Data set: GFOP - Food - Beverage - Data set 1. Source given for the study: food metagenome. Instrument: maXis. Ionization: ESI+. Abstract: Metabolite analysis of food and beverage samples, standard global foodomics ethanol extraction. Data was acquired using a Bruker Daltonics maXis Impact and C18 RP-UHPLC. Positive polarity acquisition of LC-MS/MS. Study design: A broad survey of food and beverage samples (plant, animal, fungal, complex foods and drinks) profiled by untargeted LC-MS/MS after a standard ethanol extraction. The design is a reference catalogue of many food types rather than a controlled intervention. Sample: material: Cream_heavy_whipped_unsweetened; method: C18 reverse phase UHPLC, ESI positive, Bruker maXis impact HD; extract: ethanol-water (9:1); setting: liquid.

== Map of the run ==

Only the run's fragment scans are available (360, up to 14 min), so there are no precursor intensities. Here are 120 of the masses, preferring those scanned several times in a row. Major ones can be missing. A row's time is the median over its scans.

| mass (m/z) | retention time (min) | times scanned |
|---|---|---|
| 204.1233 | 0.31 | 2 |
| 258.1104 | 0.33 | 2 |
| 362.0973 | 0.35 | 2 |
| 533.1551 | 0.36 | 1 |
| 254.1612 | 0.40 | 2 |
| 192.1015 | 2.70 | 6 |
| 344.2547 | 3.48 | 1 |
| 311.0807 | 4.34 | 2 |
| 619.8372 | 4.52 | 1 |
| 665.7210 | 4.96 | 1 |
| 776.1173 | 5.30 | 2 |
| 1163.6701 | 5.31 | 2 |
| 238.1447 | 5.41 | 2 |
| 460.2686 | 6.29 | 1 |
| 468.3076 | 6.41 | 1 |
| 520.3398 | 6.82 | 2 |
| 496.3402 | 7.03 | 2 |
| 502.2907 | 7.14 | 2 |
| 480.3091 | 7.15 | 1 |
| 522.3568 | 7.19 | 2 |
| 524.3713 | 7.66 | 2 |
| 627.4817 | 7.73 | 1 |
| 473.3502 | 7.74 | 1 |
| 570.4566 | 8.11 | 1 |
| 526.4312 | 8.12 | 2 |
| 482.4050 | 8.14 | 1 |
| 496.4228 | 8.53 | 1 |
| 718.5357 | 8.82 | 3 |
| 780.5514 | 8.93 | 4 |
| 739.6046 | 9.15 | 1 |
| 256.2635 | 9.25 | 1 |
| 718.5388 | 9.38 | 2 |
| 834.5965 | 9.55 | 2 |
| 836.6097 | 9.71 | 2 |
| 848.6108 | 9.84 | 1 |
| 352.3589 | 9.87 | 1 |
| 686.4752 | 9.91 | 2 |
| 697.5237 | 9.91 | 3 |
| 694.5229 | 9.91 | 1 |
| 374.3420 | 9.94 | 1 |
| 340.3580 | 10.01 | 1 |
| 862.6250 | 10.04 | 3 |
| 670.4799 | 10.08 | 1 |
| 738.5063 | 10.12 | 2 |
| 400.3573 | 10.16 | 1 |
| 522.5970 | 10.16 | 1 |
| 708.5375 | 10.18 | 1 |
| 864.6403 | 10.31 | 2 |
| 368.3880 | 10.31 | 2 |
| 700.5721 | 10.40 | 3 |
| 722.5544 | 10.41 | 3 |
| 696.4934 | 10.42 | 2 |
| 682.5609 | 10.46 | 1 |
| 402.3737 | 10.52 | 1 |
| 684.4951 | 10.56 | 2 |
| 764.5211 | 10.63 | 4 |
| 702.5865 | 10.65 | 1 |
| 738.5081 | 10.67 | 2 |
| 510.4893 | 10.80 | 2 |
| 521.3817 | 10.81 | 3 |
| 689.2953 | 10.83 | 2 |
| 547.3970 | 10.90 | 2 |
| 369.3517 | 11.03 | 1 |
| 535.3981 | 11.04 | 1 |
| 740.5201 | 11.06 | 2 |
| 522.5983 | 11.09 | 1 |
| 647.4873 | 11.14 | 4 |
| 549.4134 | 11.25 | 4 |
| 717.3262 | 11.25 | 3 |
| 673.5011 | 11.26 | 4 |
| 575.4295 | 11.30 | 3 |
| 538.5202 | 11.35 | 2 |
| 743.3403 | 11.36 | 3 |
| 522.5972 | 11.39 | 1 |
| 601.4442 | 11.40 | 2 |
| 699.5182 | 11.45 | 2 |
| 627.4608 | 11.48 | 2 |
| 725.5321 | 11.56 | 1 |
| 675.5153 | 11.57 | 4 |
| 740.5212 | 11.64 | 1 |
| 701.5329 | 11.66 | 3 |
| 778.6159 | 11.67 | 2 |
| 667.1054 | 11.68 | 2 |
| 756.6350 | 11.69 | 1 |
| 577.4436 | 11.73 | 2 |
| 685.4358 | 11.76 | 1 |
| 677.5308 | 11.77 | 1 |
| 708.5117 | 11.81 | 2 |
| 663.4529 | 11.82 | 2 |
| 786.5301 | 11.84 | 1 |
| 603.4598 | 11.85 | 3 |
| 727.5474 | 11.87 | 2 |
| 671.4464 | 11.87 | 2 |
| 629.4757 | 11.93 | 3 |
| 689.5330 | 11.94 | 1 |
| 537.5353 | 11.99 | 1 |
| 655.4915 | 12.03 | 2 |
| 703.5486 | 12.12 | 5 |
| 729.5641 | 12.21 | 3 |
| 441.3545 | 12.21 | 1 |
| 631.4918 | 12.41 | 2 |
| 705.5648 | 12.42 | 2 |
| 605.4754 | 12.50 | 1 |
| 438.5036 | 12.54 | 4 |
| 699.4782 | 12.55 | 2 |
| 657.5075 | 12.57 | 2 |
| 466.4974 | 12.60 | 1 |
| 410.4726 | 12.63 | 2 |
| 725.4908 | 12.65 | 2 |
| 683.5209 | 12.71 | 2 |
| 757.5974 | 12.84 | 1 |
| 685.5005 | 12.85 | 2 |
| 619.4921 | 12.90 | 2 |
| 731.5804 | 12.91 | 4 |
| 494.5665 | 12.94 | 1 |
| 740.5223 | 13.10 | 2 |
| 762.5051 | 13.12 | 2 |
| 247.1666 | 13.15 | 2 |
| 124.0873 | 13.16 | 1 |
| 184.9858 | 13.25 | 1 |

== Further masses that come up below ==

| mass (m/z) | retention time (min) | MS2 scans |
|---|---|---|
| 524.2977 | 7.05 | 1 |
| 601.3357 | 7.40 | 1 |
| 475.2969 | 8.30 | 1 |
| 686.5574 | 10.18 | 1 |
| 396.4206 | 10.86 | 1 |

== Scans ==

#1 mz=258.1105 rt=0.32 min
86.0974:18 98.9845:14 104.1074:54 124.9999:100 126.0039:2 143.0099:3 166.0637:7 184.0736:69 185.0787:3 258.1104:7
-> Neutral formula C8H20NO6P ([M+H]+); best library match Glycero-3-phosphocholine, SMILES C[N+](C)(C)CCOP(=O)([O-])OCC(O)CO. Stereochemistry is not determined. Belongs to Lipids and lipid-like molecules > Glycerophospholipids.
Assigned peaks: 258.1104 = C8H21NO6P+ precursor; 184.0736 = C5H15NO4P+ phosphocholine head group; 166.0637 = C5H13NO3P+ from *P(=O)([O-])OCC[N+](C)(C)C; 124.9999 = C2H6O4P+; 104.1074 = C5H14NO+ choline; 98.9845 = H4O4P+; 86.0974 = C5H12N+

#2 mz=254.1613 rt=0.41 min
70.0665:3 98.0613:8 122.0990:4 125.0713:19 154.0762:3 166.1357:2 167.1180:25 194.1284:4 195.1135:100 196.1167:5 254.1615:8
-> Tentatively Verpacamide A, NC(N)=NCCCC1NC(=O)C2CCCN2C1=O or a related isomer (C11H19N5O2, [M+H]+). Class: Carboxylic acids and derivatives.
Assigned peaks: 254.1615 = C11H20N5O2+ precursor; 195.1135 = C10H15N2O2+; 194.1284 = C10H16N3O+; 167.1180 = C9H15N2O+; 125.0713 = C6H9N2O+

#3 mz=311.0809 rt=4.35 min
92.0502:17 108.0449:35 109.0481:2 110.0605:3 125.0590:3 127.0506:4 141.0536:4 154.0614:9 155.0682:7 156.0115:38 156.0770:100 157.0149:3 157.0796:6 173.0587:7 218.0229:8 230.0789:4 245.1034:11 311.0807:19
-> Likely Sulfadimethoxine, COc1cc(NS(=O)(=O)c2ccc(N)cc2)nc(OC)n1 (C12H14N4O4S, [M+H]+). Class: Benzene and substituted derivatives.
Assigned peaks: 311.0807 = C12H15N4O4S+ precursor; 245.1034 = C12H13N4O2+; 218.0229 = C6H8N3O4S+ from *S(=O)(=O)Nc1cc(OC)nc(OC)n1; 156.0770 = C6H10N3O2+ from *Nc1cc(OC)nc(OC)n1; 156.0115 = C6H6NO2S+ from *S(=O)(=O)c1ccc(N)cc1; 154.0614 = C6H8N3O2+ from *Nc1cc(OC)nc(OC)n1; 108.0449 = C6H6NO+; 92.0502 = C6H6N+ from *c1ccc(N)cc1
Chance of each structure for C12H14N4O4S [M+H]+: Sulfadimethoxine, COc1cc(NS(=O)(=O)c2ccc(N)cc2)nc(OC)n1 0.79; sulphamoprine, COc1cc(OC)nc(NS(=O)(=O)c2ccc(N)cc2)n1 0.09; Sulfadoxine, COc1ncnc(NS(=O)(=O)c2ccc(N)cc2)c1OC 0.05; something else 0.07

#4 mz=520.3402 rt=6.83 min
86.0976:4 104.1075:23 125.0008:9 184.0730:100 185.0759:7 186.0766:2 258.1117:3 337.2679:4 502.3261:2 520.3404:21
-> Level 3: LPC 18:2 | C26H50NO7P | [M+H]+. Double-bond position and branching are not determined.
Assigned peaks: 520.3404 = C26H51NO7P+ precursor; 184.0730 = C5H15NO4P+; 125.0008 = C2H6O4P+; 104.1075 = C5H14NO+

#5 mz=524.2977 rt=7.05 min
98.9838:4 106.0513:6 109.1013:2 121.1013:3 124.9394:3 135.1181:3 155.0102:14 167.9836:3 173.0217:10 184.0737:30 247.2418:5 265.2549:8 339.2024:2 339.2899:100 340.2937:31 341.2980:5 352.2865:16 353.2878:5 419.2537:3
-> A weak lead: LPS 18:1, C24H46NO9P, [M+H]+.
Assigned peaks: 352.2865 = C21H38NO3+; 339.2899 = C21H39O3+; 247.2418 = C18H31+; 184.0737 = C5H15NO4P+; 173.0217 = C3H10O6P+; 155.0102 = C3H8O5P+; 98.9838 = H4O4P+

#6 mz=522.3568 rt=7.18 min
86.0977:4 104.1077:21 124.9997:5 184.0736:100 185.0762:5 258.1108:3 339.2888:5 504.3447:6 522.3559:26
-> Lipid: LPC 18:1 (C26H52NO7P, [M+H]+). The chain is known only by its carbons and double bonds.
Assigned peaks: 522.3559 = C26H53NO7P+ precursor; 504.3447 = C26H51NO6P+; 339.2888 = C21H39O3+; 184.0736 = C5H15NO4P+; 124.9997 = C2H6O4P+; 104.1077 = C5H14NO+

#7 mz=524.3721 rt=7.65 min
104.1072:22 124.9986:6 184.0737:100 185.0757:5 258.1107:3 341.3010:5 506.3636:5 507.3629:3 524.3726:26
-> lysophosphatidylcholine; LPC 18:0; C26H54NO7P; [M+H]+.
Assigned peaks: 524.3726 = C26H55NO7P+ precursor; 506.3636 = C26H53NO6P+; 184.0737 = C5H15NO4P+; 104.1072 = C5H14NO+

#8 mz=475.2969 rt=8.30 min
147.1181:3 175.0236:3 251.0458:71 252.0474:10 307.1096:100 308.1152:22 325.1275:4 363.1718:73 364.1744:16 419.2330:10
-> [M+H]+ of C28H43O4P; best candidate, uncertain: bis(2,4-ditert-butylphenyl) hydrogen phosphate, CC(C)(C)c1ccc(OP(=O)(O)Oc2ccc(C(C)(C)C)cc2C(C)(C)C)c(C(C)(C)C)c1. Class: Organic phosphoric acids and derivatives. A better scan would help confirm this.
Assigned peaks: 363.1718 = C20H28O4P+; 307.1096 = C16H20O4P+
Chance of each structure for C28H43O4P [M+H]+: bis(2,4-ditert-butylphenyl) hydrogen phosphate, CC(C)(C)c1ccc(OP(=O)(O)Oc2ccc(C(C)(C)C)cc2C(C)(C)C)c(C(C)(C)C)c1 0.64; something else 0.36

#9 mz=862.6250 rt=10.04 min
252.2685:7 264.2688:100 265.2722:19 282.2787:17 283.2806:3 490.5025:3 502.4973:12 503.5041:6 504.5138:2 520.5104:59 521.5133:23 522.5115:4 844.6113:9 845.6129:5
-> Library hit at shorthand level: Hex2Cer 18:1;O2/16:0 | C46H87NO13 | [M+H]+. Double-bond positions are not determined. Class: dihexosylceramide.
Assigned peaks: 520.5104 = C34H66NO2+; 504.5138 = C34H66NO+; 502.4973 = C34H64NO+; 282.2787 = C18H36NO+; 264.2688 = C18H34N+; 252.2685 = C17H34N+

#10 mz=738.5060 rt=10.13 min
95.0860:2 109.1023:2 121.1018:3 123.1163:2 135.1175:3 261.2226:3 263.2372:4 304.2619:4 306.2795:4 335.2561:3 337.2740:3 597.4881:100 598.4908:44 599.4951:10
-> [M+H]+ of PE 36:5, C41H72NO8P (rule-based lipid annotation).
Assigned peaks: 597.4881 = C39H65O4+; 306.2795 = C20H36NO+; 263.2372 = C18H31O+

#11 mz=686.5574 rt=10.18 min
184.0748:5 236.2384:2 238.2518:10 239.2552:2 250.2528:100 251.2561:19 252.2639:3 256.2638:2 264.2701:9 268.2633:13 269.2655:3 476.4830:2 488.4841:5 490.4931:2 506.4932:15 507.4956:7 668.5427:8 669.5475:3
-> A weak lead: HexCer 33:1;O2, C39H75NO8, [M+H]+.
Assigned peaks: 506.4932 = C33H64NO2+; 488.4841 = C33H62NO+; 268.2633 = C17H34NO+; 264.2701 = C18H34N+; 250.2528 = C17H32N+

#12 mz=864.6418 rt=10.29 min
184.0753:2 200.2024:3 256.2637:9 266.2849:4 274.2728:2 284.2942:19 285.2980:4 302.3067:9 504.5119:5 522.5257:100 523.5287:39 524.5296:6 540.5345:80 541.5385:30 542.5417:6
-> A weak lead: Hex2Cer 34:0;O2, C46H89NO13, [M+H]+.
Assigned peaks: 540.5345 = C34H70NO3+; 522.5257 = C34H68NO2+; 302.3067 = C18H40NO2+; 284.2942 = C18H38NO+; 266.2849 = C18H36N+; 256.2637 = C16H34NO+

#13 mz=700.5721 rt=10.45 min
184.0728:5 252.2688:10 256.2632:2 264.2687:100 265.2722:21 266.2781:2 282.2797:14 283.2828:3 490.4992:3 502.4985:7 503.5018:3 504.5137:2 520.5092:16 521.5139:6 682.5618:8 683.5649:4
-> [M+H]+ of HexCer 18:1;O2/16:0, C40H77NO8 (rule-based lipid annotation). Double-bond positions are not determined.
Assigned peaks: 682.5618 = C40H76NO7+; 520.5092 = C34H66NO2+; 502.4985 = C34H64NO+; 282.2797 = C18H36NO+; 264.2687 = C18H34N+; 252.2688 = C17H34N+

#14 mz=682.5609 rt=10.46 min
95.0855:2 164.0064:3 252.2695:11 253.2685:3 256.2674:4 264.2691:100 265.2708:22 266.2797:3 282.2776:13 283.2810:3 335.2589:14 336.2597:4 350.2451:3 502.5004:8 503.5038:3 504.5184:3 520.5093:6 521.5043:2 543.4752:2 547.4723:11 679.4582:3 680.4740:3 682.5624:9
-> Appears at about the same time as scan 13, and the two masses fit one molecule, C40H77NO8, as [M+H]+ there and [M+H-H2O]+ here. A weak lead: HexCer 34:1;O2, C40H77NO8, [M+H-H2O]+. Another ion of the same compound would help confirm this.
Assigned peaks: 682.5624 = C40H76NO7+ precursor; 547.4723 = C35H63O4+; 520.5093 = C34H66NO2+; 502.5004 = C34H64NO+; 335.2589 = C21H35O3+; 264.2691 = C18H34N+; 252.2695 = C17H34N+

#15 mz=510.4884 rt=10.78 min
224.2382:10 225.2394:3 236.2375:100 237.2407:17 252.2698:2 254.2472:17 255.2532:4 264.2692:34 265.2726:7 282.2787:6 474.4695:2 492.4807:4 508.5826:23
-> Level 3: Cer 32:1;O2 | C32H63NO3 | [M+H]+.
Assigned peaks: 492.4807 = C32H62NO2+; 282.2787 = C18H36NO+; 264.2692 = C18H34N+; 254.2472 = C16H32NO+; 236.2375 = C16H30N+; 224.2382 = C15H30N+

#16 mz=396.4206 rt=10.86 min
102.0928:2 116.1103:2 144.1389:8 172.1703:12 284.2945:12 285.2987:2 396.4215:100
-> Tentatively N-octyloctadecanamide, CCCCCCCCCCCCCCCCCC(=O)NCCCCCCCC or a related isomer (C26H53NO, [M+H]+). Class: Fatty Acyls.
Assigned peaks: 396.4215 = C26H54NO+ precursor; 284.2945 = C18H38NO+; 172.1703 = C10H22NO+; 144.1389 = C8H18NO+
Chance of each structure for C26H53NO [M+H]+: N-octyloctadecanamide, CCCCCCCCCCCCCCCCCC(=O)NCCCCCCCC 0.12; N-hexadecyldecanamide, CCCCCCCCCCCCCCCCNC(=O)CCCCCCCCC 0.12; 16-methyl-N-octylheptadecanamide, CCCCCCCCNC(=O)CCCCCCCCCCCCCCC(C)C 0.07; N,N-dioctyldecanamide, CCCCCCCCCC(=O)N(CCCCCCCC)CCCCCCCC 0.04; something else 0.65

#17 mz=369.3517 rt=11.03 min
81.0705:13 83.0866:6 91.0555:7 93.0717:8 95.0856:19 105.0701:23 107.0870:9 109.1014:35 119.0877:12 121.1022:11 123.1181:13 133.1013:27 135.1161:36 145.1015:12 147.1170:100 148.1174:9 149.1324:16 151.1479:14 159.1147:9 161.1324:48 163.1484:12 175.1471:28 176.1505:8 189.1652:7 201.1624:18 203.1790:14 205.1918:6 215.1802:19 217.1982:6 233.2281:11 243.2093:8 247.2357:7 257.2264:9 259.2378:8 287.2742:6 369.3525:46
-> [M+H-H2O]+ of C27H46O; best candidate, uncertain: Cholesterol, CC(C)CCCC(C)C1CCC2C3CC=C4CC(O)CCC4(C)C3CCC12C. Class: Steroids and steroid derivatives.
Assigned peaks: 369.3525 = C27H45+ precursor; 287.2742 = C21H35+; 257.2264 = C19H29+; 215.1802 = C16H23+; 203.1790 = C15H23+; 163.1484 = C12H19+; 161.1324 = C12H17+; 151.1479 = C11H19+; 149.1324 = C11H17+; 147.1170 = C11H15+; 145.1015 = C11H13+; 133.1013 = C10H13+; 121.1022 = C9H13+; 109.1014 = C8H13+; 105.0701 = C8H9+; 95.0856 = C7H11+; 83.0866 = C6H11+; 81.0705 = C6H9+
Chance of each structure for C27H46O [M+H-H2O]+: Cholesterol, CC(C)CCCC(C)C1CCC2C3CC=C4CC(O)CCC4(C)C3CCC12C 0.59; something else 0.41

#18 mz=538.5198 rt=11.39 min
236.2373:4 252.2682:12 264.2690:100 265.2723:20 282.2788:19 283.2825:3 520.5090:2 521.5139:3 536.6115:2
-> Lipid: Cer 18:1;O2/16:0 (C34H67NO3, [M+H]+). Double-bond positions are not determined.
Assigned peaks: 282.2788 = C18H36NO+; 264.2690 = C18H34N+; 252.2682 = C17H34N+

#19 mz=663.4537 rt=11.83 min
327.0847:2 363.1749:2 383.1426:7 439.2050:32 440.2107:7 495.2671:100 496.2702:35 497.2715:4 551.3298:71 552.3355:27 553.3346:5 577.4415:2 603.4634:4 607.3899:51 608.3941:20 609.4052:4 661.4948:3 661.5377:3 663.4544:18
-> [M+H]+ of Tris(2,4-di-tert-butylphenyl)phosphate (C42H63O4P); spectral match. CC(C)(C)c1ccc(OP(=O)(Oc2ccc(C(C)(C)C)cc2C(C)(C)C)Oc2ccc(C(C)(C)C)cc2C(C)(C)C)c(C(C)(C)C)c1. Belongs to Organic phosphoric acids and derivatives.
Assigned peaks: 663.4544 = C42H64O4P+ precursor; 607.3899 = C38H56O4P+; 551.3298 = C34H48O4P+; 495.2671 = C30H40O4P+; 439.2050 = C26H32O4P+; 383.1426 = C22H24O4P+

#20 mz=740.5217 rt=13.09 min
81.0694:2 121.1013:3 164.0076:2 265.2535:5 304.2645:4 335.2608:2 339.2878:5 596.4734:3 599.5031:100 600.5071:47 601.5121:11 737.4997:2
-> PE 36:4, C41H74NO8P, [M+H]+; phosphatidylethanolamine by its class-specific fragments. Only the total of carbons and double bonds is known.
Assigned peaks: 599.5031 = C39H67O4+; 304.2645 = C20H34NO+; 265.2535 = C18H33O+

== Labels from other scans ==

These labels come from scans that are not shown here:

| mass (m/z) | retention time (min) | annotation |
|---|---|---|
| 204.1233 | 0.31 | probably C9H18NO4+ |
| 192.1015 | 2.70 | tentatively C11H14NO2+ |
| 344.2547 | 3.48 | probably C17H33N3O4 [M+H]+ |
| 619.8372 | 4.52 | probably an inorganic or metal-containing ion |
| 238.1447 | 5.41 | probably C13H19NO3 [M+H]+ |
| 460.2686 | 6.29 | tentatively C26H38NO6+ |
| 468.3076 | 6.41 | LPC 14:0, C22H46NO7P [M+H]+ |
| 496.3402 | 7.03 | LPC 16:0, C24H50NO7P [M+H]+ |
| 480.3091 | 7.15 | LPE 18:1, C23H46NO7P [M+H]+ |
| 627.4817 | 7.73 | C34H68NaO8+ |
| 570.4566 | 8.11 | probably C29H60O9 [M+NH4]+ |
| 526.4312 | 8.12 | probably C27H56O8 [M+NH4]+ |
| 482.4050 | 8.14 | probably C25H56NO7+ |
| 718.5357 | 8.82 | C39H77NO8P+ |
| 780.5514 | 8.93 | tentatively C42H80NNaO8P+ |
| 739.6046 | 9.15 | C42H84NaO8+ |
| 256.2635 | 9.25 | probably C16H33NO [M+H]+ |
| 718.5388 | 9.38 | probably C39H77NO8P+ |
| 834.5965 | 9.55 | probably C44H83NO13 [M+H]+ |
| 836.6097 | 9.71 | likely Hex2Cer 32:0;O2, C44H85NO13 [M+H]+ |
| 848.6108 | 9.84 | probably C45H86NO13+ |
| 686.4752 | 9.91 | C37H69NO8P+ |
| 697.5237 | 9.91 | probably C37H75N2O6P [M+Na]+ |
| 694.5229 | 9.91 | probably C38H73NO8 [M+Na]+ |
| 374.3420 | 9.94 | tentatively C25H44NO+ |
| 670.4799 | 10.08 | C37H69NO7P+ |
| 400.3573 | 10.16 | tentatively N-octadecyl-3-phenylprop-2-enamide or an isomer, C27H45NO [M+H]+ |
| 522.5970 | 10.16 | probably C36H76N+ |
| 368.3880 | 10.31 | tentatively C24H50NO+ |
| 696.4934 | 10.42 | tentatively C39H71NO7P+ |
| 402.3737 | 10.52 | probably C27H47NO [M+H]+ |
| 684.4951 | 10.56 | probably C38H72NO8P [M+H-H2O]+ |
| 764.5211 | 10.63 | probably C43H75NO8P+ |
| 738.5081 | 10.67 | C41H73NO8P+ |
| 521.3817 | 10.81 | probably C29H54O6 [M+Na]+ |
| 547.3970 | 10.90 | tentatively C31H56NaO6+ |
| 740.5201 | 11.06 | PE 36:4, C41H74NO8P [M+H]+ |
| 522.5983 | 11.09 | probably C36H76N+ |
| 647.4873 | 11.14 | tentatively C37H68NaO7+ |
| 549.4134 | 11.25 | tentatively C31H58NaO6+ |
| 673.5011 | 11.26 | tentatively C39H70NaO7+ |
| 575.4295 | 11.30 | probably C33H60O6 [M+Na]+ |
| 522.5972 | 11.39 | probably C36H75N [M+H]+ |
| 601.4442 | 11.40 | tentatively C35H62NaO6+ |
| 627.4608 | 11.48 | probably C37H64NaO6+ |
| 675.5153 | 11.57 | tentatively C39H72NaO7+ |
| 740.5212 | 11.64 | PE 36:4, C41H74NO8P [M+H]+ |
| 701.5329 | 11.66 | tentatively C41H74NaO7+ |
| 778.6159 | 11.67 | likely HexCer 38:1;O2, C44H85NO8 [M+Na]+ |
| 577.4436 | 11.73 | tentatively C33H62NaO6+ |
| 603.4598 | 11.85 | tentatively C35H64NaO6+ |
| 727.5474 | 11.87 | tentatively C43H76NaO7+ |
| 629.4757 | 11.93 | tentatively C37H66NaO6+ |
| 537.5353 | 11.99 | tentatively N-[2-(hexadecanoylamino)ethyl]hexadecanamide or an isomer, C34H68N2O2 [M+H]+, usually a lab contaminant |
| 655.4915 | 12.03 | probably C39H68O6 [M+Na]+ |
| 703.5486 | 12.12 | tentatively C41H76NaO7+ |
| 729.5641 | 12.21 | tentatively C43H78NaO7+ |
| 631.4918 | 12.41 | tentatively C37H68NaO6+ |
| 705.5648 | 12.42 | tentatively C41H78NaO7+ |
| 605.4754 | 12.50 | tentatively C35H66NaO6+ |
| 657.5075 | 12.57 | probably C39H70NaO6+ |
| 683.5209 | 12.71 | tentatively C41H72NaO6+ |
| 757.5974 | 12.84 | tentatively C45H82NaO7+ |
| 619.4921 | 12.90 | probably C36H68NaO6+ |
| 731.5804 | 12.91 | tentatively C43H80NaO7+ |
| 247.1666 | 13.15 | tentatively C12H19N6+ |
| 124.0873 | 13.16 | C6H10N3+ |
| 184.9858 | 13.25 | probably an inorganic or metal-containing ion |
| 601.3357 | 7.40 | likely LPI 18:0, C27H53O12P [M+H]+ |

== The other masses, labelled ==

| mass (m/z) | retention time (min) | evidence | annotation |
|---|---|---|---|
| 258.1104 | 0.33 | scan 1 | putatively Glycero-3-phosphocholine, C8H20NO6P [M+H]+ |
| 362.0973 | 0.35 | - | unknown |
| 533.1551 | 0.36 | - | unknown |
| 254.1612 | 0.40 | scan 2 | tentatively Verpacamide A or an isomer, C11H19N5O2 [M+H]+ |
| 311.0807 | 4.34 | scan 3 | likely Sulfadimethoxine, C12H14N4O4S [M+H]+, often an added standard |
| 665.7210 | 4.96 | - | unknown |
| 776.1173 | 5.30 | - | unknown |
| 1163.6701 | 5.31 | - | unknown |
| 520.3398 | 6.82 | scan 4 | LPC 18:2, C26H50NO7P [M+H]+ |
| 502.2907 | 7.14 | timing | probably [M+Na]+ of the molecule that gives 480.3091 (LPE 18:1) |
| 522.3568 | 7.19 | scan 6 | LPC 18:1, C26H52NO7P [M+H]+ |
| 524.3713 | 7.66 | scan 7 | LPC 18:0, C26H54NO7P [M+H]+ |
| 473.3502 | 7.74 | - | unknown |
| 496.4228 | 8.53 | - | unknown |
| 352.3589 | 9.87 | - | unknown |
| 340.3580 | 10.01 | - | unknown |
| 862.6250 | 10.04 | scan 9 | putatively Hex2Cer 18:1;O2/16:0, C46H87NO13 [M+H]+ |
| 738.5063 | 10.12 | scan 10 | PE 36:5, C41H72NO8P [M+H]+ |
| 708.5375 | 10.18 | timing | probably [M+Na]+ of the molecule that gives 686.5574 (tentatively HexCer 33:1;O2) |
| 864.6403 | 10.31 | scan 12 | tentatively Hex2Cer 34:0;O2, C46H89NO13 [M+H]+ |
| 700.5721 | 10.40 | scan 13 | HexCer 18:1;O2/16:0, C40H77NO8 [M+H]+ |
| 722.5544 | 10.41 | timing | probably [M+Na]+ of the molecule that gives 700.5721 (HexCer 18:1;O2/16:0) |
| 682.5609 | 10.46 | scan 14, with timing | probably [M+H-H2O]+ of the molecule that gives 700.5721 (HexCer 18:1;O2/16:0) |
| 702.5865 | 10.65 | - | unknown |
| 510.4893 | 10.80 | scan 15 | Cer 32:1;O2, C32H63NO3 [M+H]+ |
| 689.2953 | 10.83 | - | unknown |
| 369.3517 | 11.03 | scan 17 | tentatively Cholesterol, C27H46O [M+H-H2O]+ |
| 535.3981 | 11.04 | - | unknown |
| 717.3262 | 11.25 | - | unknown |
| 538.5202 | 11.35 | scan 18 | Cer 18:1;O2/16:0, C34H67NO3 [M+H]+ |
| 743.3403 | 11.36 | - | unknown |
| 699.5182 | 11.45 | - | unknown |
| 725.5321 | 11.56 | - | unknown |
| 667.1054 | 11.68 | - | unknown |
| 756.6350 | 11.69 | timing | probably [M+H]+ of the molecule that gives 778.6159 (likely HexCer 38:1;O2) |
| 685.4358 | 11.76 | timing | probably [M+Na]+ of the molecule that gives 663.4529 (putatively Tris(2,4-di-tert-butylphenyl)phosphate), usually a lab contaminant |
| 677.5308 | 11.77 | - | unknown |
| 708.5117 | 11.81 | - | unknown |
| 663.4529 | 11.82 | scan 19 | putatively Tris(2,4-di-tert-butylphenyl)phosphate, C42H63O4P [M+H]+, usually a lab contaminant |
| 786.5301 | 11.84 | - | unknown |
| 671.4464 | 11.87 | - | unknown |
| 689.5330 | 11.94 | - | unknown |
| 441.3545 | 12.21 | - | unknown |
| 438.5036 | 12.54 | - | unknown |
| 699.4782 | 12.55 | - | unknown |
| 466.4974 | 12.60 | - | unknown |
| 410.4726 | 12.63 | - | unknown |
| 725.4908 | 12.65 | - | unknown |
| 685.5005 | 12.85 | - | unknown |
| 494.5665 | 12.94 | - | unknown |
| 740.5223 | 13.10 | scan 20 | PE 36:4, C41H74NO8P [M+H]+ |
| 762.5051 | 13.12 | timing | probably [M+Na]+ of the molecule that gives 740.5223 (PE 36:4) |
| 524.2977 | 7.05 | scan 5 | tentatively LPS 18:1, C24H46NO9P [M+H]+ |
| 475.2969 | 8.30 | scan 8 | tentatively bis(2,4-ditert-butylphenyl) hydrogen phosphate, C28H43O4P [M+H]+, usually a lab contaminant |
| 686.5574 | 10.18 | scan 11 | tentatively HexCer 33:1;O2, C39H75NO8 [M+H]+ |
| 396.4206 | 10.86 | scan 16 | tentatively N-octyloctadecanamide or an isomer, C26H53NO [M+H]+, usually a lab contaminant |

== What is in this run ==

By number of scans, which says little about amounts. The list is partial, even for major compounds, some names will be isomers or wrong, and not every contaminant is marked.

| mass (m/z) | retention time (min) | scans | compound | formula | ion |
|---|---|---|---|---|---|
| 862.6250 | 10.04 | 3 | putatively Hex2Cer 18:1;O2/16:0 | C46H87NO13 | [M+H]+ |
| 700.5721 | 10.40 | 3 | HexCer 18:1;O2/16:0 | C40H77NO8 | [M+H]+ |
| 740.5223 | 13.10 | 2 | PE 36:4 | C41H74NO8P | [M+H]+ |
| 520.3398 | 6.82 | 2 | LPC 18:2 | C26H50NO7P | [M+H]+ |
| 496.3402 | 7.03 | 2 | LPC 16:0 | C24H50NO7P | [M+H]+ |
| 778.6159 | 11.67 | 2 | likely HexCer 38:1;O2 | C44H85NO8 | [M+Na]+ |
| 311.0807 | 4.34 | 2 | likely Sulfadimethoxine, often an added standard | C12H14N4O4S | [M+H]+ |
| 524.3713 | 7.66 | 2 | LPC 18:0 | C26H54NO7P | [M+H]+ |
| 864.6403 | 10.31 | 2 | tentatively Hex2Cer 34:0;O2 | C46H89NO13 | [M+H]+ |
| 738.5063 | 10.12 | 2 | PE 36:5 | C41H72NO8P | [M+H]+ |
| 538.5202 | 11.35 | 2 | Cer 18:1;O2/16:0 | C34H67NO3 | [M+H]+ |
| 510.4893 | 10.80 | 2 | Cer 32:1;O2 | C32H63NO3 | [M+H]+ |
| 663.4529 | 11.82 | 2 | putatively Tris(2,4-di-tert-butylphenyl)phosphate, usually a lab contaminant | C42H63O4P | [M+H]+ |
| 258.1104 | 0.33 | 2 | putatively Glycero-3-phosphocholine | C8H20NO6P | [M+H]+ |
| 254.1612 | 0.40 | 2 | tentatively Verpacamide A or an isomer | C11H19N5O2 | [M+H]+ |
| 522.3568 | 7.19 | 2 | LPC 18:1 | C26H52NO7P | [M+H]+ |
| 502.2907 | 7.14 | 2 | LPE 18:1 | C23H46NO7P | probably [M+Na]+ |
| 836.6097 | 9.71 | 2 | likely Hex2Cer 32:0;O2 | C44H85NO13 | [M+H]+ |
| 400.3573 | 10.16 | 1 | tentatively N-octadecyl-3-phenylprop-2-enamide or an isomer | C27H45NO | [M+H]+ |
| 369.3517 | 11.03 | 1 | tentatively Cholesterol | C27H46O | [M+H-H2O]+ |
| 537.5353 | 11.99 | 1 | tentatively N-[2-(hexadecanoylamino)ethyl]hexadecanamide or an isomer, usually a lab contaminant | C34H68N2O2 | [M+H]+ |
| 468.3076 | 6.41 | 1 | LPC 14:0 | C22H46NO7P | [M+H]+ |
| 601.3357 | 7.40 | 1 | likely LPI 18:0 | C27H53O12P | [M+H]+ |
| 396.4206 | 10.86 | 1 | tentatively N-octyloctadecanamide or an isomer, usually a lab contaminant | C26H53NO | [M+H]+ |
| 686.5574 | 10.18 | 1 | tentatively HexCer 33:1;O2 | C39H75NO8 | [M+H]+ |
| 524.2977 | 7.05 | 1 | tentatively LPS 18:1 | C24H46NO9P | [M+H]+ |
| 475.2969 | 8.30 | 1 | tentatively bis(2,4-ditert-butylphenyl) hydrogen phosphate, usually a lab contaminant | C28H43O4P | [M+H]+ |